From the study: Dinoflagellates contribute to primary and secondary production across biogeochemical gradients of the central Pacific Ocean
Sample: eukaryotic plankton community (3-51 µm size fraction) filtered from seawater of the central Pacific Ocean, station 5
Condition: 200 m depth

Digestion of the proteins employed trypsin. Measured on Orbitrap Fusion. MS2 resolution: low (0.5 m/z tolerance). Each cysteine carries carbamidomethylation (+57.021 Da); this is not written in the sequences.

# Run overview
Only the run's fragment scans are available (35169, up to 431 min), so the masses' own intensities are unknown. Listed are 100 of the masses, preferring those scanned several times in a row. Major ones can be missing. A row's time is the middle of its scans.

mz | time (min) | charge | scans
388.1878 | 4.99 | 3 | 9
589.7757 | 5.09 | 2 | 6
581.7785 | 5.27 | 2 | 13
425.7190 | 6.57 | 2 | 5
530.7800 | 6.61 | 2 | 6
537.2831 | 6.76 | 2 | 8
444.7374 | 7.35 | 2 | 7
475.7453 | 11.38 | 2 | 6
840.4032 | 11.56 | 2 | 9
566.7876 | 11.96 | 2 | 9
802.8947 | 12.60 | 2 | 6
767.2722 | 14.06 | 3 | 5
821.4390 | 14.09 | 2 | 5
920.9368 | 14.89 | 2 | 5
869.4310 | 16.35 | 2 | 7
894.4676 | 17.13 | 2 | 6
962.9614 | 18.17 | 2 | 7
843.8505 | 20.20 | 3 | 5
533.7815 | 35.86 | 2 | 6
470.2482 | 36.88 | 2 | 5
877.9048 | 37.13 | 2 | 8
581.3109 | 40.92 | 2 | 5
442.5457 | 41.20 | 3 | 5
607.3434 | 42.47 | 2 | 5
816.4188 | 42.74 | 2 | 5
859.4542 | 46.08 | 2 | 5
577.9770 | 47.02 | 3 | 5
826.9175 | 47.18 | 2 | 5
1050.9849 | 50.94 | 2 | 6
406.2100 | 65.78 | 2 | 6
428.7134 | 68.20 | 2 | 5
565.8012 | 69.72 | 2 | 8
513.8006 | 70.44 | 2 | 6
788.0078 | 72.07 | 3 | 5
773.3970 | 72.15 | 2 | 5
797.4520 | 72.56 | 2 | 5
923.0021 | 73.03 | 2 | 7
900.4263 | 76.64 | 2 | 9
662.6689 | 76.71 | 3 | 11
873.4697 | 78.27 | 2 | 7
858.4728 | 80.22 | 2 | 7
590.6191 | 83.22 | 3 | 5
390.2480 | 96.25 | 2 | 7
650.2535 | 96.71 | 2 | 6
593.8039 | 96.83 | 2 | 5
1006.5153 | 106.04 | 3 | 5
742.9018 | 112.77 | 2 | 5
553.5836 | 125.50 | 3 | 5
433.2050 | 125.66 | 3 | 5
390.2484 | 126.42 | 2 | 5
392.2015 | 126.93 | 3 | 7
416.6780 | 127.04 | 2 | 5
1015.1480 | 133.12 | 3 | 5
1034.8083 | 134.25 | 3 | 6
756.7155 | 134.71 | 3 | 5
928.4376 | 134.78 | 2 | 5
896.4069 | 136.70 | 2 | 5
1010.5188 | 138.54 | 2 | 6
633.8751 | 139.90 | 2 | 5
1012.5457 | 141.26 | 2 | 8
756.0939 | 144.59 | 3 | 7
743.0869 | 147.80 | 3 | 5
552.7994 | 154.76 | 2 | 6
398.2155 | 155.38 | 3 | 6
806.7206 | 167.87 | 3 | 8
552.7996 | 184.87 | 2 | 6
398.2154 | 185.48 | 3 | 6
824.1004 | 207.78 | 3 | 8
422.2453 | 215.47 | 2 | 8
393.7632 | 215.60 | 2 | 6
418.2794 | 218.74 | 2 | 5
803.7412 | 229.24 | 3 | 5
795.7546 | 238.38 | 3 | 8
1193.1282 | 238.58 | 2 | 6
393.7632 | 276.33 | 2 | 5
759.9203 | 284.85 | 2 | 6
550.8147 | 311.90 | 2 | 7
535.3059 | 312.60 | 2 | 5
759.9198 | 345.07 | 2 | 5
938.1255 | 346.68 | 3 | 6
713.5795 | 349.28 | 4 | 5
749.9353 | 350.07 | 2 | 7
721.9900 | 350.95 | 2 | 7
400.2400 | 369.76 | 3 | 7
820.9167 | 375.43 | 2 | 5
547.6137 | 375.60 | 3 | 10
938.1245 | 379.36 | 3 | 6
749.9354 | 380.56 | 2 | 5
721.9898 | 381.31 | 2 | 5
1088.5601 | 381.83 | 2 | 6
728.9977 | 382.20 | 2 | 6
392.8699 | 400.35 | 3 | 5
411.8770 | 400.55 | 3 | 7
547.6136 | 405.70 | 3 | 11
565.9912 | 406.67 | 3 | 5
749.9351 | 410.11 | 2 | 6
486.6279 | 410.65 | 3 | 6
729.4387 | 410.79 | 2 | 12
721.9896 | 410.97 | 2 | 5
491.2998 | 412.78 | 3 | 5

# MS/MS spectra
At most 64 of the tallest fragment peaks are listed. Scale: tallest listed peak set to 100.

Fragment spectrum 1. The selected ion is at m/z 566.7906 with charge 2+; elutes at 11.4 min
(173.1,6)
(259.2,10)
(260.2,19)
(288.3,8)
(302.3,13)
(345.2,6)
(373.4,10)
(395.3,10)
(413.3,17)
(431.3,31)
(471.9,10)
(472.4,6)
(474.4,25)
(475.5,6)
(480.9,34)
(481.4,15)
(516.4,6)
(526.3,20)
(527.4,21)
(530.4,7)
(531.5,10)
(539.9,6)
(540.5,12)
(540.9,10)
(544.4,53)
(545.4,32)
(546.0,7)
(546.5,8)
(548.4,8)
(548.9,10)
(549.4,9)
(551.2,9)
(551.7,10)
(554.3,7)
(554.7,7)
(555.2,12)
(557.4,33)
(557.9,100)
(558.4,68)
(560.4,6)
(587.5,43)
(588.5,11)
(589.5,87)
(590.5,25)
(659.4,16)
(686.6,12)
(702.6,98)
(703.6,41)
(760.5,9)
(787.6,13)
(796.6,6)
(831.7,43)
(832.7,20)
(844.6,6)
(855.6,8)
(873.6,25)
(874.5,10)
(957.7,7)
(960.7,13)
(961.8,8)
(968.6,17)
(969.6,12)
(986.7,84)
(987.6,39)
Fragment ions: 557.9 (precursor-H2O(2+)); 702.6 (y6); 589.5 (y5); 986.7 (b9); 544.4 (b5); 831.7 (y7); 703.6 (y6 isotope); 987.6 (b9 isotope); 480.9 (y8(2+)); 431.3 (b4); 873.6 (b8); 474.4 (y4); 590.5 (y5 isotope); 526.3 (b5-H2O); 832.7 (y7 isotope); 260.2 (y2); 413.3 (b4-H2O); 968.6 (b9-H2O); 659.4 (b6); 302.3 (b3); 960.7 (y8); 969.6 (b9-H2O isotope); 874.5 (b8 isotope); 373.4 (y3); 760.5 (b7); 961.8 (y8 isotope); 855.6 (b8-H2O); 516.4 (a5); 173.1 (b2); 475.5 (y4 isotope)
Putative peptide: GDEELDTLIK
Certainty: 0.99
Alternative assignments: -

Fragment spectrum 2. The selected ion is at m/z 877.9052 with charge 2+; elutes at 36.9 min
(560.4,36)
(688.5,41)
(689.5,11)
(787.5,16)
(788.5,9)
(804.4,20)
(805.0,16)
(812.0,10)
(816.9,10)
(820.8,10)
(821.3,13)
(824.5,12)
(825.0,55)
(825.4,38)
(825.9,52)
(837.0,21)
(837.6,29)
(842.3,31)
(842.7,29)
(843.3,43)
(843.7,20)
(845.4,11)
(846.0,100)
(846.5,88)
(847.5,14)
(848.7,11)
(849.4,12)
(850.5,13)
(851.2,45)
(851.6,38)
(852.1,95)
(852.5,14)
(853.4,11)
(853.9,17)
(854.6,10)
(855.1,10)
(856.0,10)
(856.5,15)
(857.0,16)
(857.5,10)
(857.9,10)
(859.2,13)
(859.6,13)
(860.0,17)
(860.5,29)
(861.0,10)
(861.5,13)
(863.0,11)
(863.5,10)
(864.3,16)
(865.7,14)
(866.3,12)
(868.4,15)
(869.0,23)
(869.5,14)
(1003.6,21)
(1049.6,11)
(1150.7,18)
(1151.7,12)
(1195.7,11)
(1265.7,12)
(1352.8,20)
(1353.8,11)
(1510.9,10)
Fragment ions: 688.5 (y6); 560.4 (y5); 869.0 (precursor-H2O(2+)); 1003.6 (y9); 804.4 (y15(2+)); 1352.8 (y12); 1150.7 (y10); 787.5 (y7); 1265.7 (y11); 1151.7 (y10 isotope); 1353.8 (y12 isotope); 1195.7 (b11); 689.5 (y6 isotope); 1049.6 (b10-H2O); 863.5 (b8-H2O); 1510.9 (y14); 788.5 (y7 isotope)
Putative peptide: FPSASDM(ox)ESVQGSIQR
Certainty: 0.99
Alternative assignments: -

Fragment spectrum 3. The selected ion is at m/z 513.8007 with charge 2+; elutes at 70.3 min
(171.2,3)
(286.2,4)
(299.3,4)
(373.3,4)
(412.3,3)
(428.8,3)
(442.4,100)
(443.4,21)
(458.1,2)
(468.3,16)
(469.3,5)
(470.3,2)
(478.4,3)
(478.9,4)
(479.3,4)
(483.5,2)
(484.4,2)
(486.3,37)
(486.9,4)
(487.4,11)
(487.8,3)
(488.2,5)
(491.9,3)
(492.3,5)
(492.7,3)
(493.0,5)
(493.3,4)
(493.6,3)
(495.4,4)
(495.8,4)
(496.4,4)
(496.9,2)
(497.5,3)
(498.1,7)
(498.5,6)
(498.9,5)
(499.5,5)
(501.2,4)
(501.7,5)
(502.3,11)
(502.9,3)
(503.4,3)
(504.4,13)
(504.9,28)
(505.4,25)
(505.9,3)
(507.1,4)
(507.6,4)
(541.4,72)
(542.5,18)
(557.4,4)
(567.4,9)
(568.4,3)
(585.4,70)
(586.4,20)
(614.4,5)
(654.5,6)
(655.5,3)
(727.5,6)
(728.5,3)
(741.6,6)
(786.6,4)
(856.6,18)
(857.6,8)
Fragment ions: 442.4 (y4); 541.4 (y5); 585.4 (b6); 486.3 (b5); 504.9 (precursor-H2O(2+)); 443.4 (y4 isotope); 586.4 (b6 isotope); 856.6 (y8); 542.5 (y5 isotope); 468.3 (b5-H2O); 567.4 (b6-H2O); 857.6 (y8 isotope); 741.6 (y7); 469.3 (b5-H2O isotope); 373.3 (b4); 286.2 (b3); 557.4 (a6); 171.2 (b2); 568.4 (b6-H2O isotope)
Putative peptide: AVDSLVPIGR
Certainty: 0.99
Alternative assignments: -

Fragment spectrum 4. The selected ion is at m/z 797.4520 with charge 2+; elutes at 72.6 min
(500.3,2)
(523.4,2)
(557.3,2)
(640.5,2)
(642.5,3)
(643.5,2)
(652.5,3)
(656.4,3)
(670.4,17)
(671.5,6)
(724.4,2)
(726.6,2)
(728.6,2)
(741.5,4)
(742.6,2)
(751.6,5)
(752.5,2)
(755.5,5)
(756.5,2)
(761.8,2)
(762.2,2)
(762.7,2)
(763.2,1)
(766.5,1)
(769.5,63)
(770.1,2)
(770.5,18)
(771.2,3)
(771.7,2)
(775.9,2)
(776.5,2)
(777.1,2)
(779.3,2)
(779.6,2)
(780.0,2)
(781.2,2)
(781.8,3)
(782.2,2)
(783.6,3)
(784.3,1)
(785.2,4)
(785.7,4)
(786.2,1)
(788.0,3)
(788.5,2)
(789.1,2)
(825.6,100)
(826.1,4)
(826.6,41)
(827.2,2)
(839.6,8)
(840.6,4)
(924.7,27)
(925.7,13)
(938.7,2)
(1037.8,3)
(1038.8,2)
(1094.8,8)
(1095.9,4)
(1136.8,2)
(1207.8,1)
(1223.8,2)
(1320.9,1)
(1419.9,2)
Fragment ions: 825.6 (y9); 769.5 (b8); 1094.8 (y12); 751.6 (b8-H2O); 741.5 (a8); 1095.9 (y12 isotope); 656.4 (b7); 500.3 (b5); 762.2 (y16(2+)); 938.7 (y10); 557.3 (b6); 752.5 (b8-H2O isotope)
Putative peptide: AAVEEGVLPGGGVALVR
Certainty: 0.95
Alternative assignments: -

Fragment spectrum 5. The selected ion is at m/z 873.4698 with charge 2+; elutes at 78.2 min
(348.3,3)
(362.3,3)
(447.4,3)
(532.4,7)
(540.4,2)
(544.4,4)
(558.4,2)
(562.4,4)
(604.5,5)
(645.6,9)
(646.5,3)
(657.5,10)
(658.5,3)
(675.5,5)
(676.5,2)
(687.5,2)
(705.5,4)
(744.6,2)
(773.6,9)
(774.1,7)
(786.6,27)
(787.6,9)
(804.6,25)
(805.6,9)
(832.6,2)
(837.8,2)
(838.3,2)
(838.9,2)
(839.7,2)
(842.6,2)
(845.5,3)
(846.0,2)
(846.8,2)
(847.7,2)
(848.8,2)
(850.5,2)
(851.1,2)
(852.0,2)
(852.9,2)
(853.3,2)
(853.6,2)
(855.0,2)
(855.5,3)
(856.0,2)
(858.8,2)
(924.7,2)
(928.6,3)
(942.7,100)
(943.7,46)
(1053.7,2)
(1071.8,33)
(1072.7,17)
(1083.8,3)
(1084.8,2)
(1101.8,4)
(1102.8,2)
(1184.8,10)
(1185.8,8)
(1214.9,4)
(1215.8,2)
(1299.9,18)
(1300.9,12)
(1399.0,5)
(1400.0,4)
Fragment ions: 942.7 (y8); 943.7 (y8 isotope); 1071.8 (y9); 786.6 (b7-H2O); 804.6 (b7); 1299.9 (y11); 1072.7 (y9 isotope); 1300.9 (y11 isotope); 657.5 (b6-H2O); 1184.8 (y10); 787.6 (b7-H2O isotope); 645.6 (y5); 805.6 (b7 isotope); 1185.8 (y10 isotope); 532.4 (y4); 675.5 (b6); 544.4 (b5-H2O); 1101.8 (b10); 562.4 (b5); 1214.9 (b11); 1083.8 (b10-H2O); 845.5 (y7); 646.5 (y5 isotope); 447.4 (b4); 1053.7 (y9-H2O); 1102.8 (b10 isotope); 1215.8 (b11 isotope); 676.5 (b6 isotope); 924.7 (y8-H2O); 744.6 (y6)
Putative peptide: SVFLDLEPTVIDEIR
Certainty: 0.99
Alternative assignments: -

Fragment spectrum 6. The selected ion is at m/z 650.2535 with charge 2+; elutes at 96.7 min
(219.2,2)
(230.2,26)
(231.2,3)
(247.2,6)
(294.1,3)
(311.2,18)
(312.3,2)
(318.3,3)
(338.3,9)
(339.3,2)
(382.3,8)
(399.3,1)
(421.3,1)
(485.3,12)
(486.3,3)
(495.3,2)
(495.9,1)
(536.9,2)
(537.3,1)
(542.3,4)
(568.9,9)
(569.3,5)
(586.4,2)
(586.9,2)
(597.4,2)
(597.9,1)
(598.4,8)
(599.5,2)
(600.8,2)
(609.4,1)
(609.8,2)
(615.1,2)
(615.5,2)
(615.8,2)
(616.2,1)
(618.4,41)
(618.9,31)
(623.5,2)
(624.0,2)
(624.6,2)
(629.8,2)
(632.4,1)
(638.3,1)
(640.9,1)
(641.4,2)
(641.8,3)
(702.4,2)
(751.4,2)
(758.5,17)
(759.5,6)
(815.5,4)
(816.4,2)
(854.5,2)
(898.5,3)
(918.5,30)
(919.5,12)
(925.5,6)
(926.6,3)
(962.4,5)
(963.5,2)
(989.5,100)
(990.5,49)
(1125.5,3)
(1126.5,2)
Fragment ions: 989.5 (y7); 990.5 (y7 isotope); 918.5 (y6); 311.2 (b2); 758.5 (y5); 919.5 (y6 isotope); 485.3 (y3); 568.9 (y8(2+)); 338.3 (y2); 598.4 (y4); 382.3 (b3); 759.5 (y5 isotope); 962.4 (b7); 542.3 (b4); 815.5 (b6); 1125.5 (b8); 486.3 (y3 isotope); 963.5 (b7 isotope); 495.3 (y7(2+)); 599.5 (y4 isotope); 702.4 (b5); 816.4 (b6 isotope); 1126.5 (b8 isotope)
Putative peptide: YM(ox)ACCLM(ox)YR
Certainty: 0.99
Alternative assignments: -

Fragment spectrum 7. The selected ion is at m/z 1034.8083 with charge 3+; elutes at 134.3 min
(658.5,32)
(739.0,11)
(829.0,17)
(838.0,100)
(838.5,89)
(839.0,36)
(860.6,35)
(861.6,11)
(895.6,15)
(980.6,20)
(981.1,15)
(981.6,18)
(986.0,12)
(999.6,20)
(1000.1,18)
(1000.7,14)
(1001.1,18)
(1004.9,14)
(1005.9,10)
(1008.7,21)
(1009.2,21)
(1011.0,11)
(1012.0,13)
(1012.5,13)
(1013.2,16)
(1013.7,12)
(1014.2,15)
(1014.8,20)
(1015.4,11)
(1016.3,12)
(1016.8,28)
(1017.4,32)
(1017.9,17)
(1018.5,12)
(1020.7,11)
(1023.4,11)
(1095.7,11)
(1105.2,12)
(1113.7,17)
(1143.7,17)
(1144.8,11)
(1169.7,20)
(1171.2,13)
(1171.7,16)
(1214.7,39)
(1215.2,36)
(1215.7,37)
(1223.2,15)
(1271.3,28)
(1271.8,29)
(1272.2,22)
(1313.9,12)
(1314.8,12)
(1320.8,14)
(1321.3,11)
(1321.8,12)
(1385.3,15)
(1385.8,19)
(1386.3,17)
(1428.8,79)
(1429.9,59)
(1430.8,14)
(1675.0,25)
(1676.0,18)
Fragment ions: 838.0 (y15(2+)); 1428.8 (b12); 1429.9 (b12 isotope); 1214.7 (y22(2+)); 860.6 (y7); 658.5 (y5); 1271.3 (y23(2+)); 1675.0 (y15); 980.6 (y18(2+)); 1169.7 (y10); 1676.0 (y15 isotope); 1143.7 (b9); 1113.7 (y20(2+)); 1223.2 (b22(2+)); 895.6 (y16(2+)); 1385.3 (y25(2+)); 1320.8 (y24(2+)); 1171.2 (y21(2+)); 1314.8 (y11-H2O); 861.6 (y7 isotope); 1144.8 (b9 isotope); 739.0 (y13(2+))
Putative peptide: FWEVISDEHGIDPTGSYHGDSDLQLER
Certainty: 0.98
Alternative assignments: -

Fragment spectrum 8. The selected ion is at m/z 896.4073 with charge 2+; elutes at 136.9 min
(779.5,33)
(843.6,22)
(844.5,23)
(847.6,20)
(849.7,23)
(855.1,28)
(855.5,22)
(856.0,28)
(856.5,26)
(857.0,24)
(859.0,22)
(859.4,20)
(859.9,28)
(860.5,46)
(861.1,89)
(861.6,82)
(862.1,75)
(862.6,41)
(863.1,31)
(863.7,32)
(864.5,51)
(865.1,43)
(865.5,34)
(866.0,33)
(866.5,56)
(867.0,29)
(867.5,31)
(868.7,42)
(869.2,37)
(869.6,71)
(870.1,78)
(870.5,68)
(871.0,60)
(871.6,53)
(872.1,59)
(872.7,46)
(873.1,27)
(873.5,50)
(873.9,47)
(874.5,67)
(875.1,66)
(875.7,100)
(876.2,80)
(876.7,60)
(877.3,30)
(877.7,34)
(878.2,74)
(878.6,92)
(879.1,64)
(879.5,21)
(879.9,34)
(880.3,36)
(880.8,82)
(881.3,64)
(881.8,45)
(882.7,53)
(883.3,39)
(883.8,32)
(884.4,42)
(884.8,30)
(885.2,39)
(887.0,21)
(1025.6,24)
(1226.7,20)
Fragment ions: 878.6 (y7); 779.5 (y6); 1025.6 (y8); 1226.7 (y10)
Putative peptide: AM(ox)SIM(ox)NSFVNDVFER
Certainty: 0.90
Alternative assignments: -

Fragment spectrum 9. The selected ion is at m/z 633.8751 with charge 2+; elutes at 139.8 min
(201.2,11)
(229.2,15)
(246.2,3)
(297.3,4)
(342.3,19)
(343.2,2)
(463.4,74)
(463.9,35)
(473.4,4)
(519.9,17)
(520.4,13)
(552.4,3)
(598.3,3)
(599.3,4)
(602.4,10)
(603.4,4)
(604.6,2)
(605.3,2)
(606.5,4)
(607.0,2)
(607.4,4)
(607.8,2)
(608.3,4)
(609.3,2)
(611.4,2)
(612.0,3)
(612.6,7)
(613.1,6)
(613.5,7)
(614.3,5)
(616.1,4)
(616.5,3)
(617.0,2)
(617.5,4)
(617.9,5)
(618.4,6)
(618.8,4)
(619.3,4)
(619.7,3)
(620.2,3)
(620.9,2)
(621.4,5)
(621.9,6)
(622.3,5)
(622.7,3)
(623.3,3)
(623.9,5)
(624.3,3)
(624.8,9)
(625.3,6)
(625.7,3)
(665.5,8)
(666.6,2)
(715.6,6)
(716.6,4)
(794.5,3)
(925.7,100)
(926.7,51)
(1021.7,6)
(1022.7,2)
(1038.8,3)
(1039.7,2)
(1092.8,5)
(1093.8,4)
Fragment ions: 925.7 (y8); 463.4 (y8(2+)); 926.7 (y8 isotope); 342.3 (b3); 519.9 (y9(2+)); 229.2 (b2); 201.2 (a2); 602.4 (y5); 624.8 (precursor-H2O(2+)); 665.5 (b6); 715.6 (y6); 1092.8 (b10); 603.4 (y5 isotope); 473.4 (y4); 1093.8 (b10 isotope); 716.6 (y6 isotope); 246.2 (y2); 794.5 (b7); 1038.8 (y9); 552.4 (b5); 666.6 (b6 isotope); 1039.7 (y9 isotope)
Putative peptide: DLLPILEQVAR
Certainty: 0.99
Alternative assignments: -

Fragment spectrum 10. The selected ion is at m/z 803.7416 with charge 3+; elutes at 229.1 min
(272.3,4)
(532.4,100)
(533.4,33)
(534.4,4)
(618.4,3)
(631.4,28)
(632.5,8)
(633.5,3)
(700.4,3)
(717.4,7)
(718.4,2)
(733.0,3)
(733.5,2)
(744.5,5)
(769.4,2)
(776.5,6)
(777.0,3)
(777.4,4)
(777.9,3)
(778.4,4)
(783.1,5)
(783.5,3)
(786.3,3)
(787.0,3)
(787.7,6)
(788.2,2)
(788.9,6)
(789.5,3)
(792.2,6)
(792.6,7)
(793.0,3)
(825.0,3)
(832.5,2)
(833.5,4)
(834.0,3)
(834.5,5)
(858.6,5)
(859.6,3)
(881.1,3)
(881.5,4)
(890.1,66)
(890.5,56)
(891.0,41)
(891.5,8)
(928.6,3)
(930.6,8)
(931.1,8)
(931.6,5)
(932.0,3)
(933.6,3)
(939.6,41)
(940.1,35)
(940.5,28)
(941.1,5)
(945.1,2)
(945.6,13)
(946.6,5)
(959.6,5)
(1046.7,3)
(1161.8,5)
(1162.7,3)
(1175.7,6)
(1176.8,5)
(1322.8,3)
Fragment ions: 532.4 (y4); 890.1 (b16(2+)); 939.6 (b17(2+)); 533.4 (y4 isotope); 631.4 (y5); 945.6 (b9); 632.5 (y5 isotope); 717.4 (b7); 776.5 (b14(2+)); 1175.7 (b11); 959.6 (y8); 946.6 (b9 isotope); 858.6 (y7); 744.5 (y6); 1176.8 (b11 isotope); 272.3 (y2); 833.5 (b15(2+)); 1046.7 (b10); 1322.8 (b12); 789.5 (y13(2+)); 859.6 (y7 isotope); 700.4 (b7-NH3); 733.0 (y12(2+)); 832.5 (b8); 718.4 (b7 isotope)
Putative peptide: FDGALNVDITEFQTNLVPYPR
Certainty: 0.45
Alternative assignments: FDGAINVDITEFQTNLVPYPR (0.25); FDGALNVDLTEFQTNLVPYPR (0.25)

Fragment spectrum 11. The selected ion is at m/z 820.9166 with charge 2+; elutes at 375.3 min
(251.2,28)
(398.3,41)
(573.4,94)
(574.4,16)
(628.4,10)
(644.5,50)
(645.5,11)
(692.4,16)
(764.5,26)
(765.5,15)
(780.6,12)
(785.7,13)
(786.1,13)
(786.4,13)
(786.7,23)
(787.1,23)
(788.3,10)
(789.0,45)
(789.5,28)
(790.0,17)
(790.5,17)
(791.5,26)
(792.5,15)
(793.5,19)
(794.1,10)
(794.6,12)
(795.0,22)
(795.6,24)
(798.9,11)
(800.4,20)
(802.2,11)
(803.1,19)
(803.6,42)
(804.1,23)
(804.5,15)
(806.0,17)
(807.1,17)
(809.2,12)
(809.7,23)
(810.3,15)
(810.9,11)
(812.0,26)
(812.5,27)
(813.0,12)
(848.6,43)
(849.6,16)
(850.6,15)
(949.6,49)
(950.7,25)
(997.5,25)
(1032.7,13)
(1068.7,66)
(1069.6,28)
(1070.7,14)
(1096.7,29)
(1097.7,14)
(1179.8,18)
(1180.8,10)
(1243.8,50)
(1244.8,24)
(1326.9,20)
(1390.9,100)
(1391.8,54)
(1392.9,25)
Fragment ions: 1390.9 (y12); 573.4 (y5); 1068.7 (b9); 1391.8 (y12 isotope); 644.5 (y6); 1243.8 (y11); 949.6 (y9); 848.6 (y8); 398.3 (b3); 1096.7 (y10); 251.2 (b2); 1069.6 (b9 isotope); 764.5 (y13(2+)); 812.0 (precursor-H2O(2+)); 791.5 (y7); 997.5 (b8); 950.7 (y9 isotope); 1244.8 (y11 isotope); 793.5 (b6); 692.4 (b5); 574.4 (y5 isotope); 849.6 (y8 isotope); 792.5 (y7 isotope); 1097.7 (y10 isotope); 645.5 (y6 isotope)
Putative peptide: LHFFM(ox)TGFAPLTSR
Certainty: 0.99
Alternative assignments: -

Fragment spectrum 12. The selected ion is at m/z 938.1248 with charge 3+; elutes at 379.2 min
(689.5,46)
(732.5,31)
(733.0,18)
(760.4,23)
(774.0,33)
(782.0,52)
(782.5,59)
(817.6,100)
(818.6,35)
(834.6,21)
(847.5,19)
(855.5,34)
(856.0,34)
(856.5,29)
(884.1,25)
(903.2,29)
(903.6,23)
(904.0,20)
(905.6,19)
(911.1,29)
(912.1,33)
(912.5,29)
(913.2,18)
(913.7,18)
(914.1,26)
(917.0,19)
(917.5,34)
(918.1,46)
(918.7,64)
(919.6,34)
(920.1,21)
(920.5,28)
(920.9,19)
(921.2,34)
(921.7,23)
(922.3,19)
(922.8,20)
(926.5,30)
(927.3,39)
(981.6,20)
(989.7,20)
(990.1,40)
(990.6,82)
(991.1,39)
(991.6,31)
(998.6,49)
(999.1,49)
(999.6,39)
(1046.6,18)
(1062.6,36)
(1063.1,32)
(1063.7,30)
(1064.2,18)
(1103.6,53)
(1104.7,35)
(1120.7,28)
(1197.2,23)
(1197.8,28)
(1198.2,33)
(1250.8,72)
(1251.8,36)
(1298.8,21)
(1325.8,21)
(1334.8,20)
Fragment ions: 817.6 (y8); 1250.8 (y12); 918.7 (y9); 1103.6 (y11); 782.0 (b14(2+)); 998.6 (b18(2+)); 689.5 (y6); 990.1 (y18(2+)); 1062.6 (b20(2+)); 1251.8 (y12 isotope); 818.6 (y8 isotope); 1104.7 (y11 isotope); 855.5 (b15(2+)); 919.6 (y9 isotope); 912.1 (y17(2+)); 732.5 (b13(2+)); 884.1 (b16(2+)); 760.4 (y7); 834.6 (b8); 1046.6 (y10)
Putative peptide: AGPYGQLFRPDNFVFGQTGAGNNWAK
Certainty: 0.90
Alternative assignments: -

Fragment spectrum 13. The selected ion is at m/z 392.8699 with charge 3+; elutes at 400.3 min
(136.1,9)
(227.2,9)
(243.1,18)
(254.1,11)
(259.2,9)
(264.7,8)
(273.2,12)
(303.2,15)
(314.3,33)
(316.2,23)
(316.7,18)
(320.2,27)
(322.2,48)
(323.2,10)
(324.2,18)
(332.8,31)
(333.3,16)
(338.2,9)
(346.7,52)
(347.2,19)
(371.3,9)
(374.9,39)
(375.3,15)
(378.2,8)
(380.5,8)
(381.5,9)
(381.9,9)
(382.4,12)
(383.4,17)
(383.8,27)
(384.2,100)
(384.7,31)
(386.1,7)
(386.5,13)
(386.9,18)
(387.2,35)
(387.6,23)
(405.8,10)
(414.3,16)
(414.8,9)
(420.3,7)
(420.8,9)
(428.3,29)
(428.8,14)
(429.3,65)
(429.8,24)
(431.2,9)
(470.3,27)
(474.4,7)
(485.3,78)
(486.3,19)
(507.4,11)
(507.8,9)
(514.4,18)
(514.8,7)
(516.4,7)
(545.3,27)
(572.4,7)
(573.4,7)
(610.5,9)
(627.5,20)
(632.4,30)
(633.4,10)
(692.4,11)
Fragment ions: 485.3 (y3); 429.3 (y6(2+)); 346.7 (b5(2+)); 322.2 (y2); 387.2 (precursor-H2O(3+)); 632.4 (y4); 428.3 (b6(2+)); 320.2 (b2); 545.3 (b4); 486.3 (y3 isotope); 316.7 (y4(2+)); 303.2 (b2-NH3); 273.2 (b4(2+)); 507.4 (y7(2+)); 692.4 (b5); 633.4 (y4 isotope)
Putative peptide: YRPQFYFR
Certainty: 0.99
Alternative assignments: -

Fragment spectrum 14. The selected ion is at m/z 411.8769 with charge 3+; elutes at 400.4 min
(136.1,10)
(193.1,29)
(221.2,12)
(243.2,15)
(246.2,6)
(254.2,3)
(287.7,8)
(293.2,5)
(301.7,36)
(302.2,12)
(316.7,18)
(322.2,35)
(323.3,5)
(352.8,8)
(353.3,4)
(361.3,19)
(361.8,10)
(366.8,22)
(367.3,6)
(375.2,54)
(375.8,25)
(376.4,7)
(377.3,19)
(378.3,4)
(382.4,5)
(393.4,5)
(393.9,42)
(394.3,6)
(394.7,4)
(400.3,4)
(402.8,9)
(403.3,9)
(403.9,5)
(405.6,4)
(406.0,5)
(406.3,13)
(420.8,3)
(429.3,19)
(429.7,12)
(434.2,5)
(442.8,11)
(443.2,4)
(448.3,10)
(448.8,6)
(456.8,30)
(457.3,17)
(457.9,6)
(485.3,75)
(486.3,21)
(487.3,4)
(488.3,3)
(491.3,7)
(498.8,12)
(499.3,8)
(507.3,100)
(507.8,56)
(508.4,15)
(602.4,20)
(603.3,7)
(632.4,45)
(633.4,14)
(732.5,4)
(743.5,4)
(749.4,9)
Relative to scan 13, this peptide measures about 57.02 Da heavier. The peaks in common include that scan's y2, y3, y4, y4(2+), y6(2+) and y7(2+). Shifted by that mass, divided by the ion's charge: scan 13's b2 to 377.3 (b3 here), b4 to 602.4 (b5 here), b4(2+) to 301.7 (b5(2+) here), b5 to 749.4 (b6 here), b5(2+) to 375.2 (b6(2+) here).
Fragment ions: 507.3 (y7(2+)); 485.3 (y3); 375.2 (b6(2+)); 632.4 (y4); 301.7 (b5(2+)); 322.2 (y2); 456.8 (b7(2+)); 193.1 (a2); 486.3 (y3 isotope); 602.4 (b5); 429.3 (y6(2+)); 377.3 (b3); 316.7 (y4(2+)); 243.2 (y3(2+)); 633.4 (y4 isotope); 406.3 (precursor-H2O(3+)); 221.2 (b2); 136.1 (immonium Y); 749.4 (b6); 603.3 (b5 isotope); 378.3 (b3 isotope); 732.5 (b6-NH3)
Putative peptide: GYRPQFYFR
Certainty: 0.99
Alternative assignments: -

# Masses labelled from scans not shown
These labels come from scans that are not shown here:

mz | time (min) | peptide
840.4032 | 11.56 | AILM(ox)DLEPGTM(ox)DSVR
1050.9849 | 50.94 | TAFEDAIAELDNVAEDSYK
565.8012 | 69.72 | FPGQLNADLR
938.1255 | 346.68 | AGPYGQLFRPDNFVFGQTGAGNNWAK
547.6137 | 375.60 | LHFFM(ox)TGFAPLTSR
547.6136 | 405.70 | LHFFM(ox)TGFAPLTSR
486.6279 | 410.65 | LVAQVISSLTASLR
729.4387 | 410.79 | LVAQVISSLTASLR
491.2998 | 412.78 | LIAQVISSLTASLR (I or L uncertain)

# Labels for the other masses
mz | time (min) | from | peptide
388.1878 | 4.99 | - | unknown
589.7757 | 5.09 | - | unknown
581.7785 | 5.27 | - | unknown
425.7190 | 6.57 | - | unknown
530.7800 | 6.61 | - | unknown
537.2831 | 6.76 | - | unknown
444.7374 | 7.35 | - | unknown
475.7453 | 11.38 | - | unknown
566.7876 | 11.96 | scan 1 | GDEELDTLIK
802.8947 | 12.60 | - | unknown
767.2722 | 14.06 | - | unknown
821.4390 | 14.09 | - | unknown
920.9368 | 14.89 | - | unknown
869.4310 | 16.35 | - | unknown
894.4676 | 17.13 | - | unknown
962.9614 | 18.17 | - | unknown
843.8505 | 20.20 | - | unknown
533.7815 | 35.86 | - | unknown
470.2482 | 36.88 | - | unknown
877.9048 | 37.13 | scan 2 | FPSASDM(ox)ESVQGSIQR
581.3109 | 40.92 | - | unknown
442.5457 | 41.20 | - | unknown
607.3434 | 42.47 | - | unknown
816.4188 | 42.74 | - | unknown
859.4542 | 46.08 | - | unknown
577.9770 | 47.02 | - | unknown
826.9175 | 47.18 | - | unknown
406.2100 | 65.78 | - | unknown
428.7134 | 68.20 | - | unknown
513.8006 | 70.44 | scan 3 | AVDSLVPIGR
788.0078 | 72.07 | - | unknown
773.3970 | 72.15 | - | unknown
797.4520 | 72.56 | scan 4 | AAVEEGVLPGGGVALVR
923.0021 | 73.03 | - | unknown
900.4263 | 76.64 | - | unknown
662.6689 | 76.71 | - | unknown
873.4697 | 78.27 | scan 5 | SVFLDLEPTVIDEIR
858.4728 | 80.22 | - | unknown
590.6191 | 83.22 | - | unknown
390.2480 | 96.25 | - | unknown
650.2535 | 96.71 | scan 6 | YM(ox)ACCLM(ox)YR
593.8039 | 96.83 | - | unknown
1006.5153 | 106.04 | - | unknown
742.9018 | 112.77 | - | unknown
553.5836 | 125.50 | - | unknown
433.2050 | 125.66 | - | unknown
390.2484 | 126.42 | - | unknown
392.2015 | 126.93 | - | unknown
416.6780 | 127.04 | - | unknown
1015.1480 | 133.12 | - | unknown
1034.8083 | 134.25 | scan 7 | FWEVISDEHGIDPTGSYHGDSDLQLER
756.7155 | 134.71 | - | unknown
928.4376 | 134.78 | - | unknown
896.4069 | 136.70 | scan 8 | AM(ox)SIM(ox)NSFVNDVFER
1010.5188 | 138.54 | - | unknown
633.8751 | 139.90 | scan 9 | DLLPILEQVAR
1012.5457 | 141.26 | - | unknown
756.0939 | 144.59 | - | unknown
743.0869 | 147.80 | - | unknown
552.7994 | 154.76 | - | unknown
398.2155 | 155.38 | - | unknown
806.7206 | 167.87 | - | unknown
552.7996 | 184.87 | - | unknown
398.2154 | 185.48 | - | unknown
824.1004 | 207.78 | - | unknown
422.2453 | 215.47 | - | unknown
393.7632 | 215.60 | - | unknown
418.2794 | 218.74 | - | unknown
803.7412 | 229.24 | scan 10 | FDGALNVDITEFQTNLVPYPR (I or L uncertain)
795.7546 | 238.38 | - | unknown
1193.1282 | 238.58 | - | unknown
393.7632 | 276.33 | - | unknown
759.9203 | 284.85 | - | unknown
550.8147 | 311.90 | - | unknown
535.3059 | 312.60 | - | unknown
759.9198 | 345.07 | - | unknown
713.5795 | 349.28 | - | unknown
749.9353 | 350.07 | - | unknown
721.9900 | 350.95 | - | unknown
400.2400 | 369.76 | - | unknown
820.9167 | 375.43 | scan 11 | LHFFM(ox)TGFAPLTSR
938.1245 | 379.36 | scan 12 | AGPYGQLFRPDNFVFGQTGAGNNWAK
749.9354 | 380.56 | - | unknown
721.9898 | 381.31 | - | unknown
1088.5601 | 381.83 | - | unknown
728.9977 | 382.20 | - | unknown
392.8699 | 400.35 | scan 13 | YRPQFYFR
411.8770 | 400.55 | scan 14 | GYRPQFYFR
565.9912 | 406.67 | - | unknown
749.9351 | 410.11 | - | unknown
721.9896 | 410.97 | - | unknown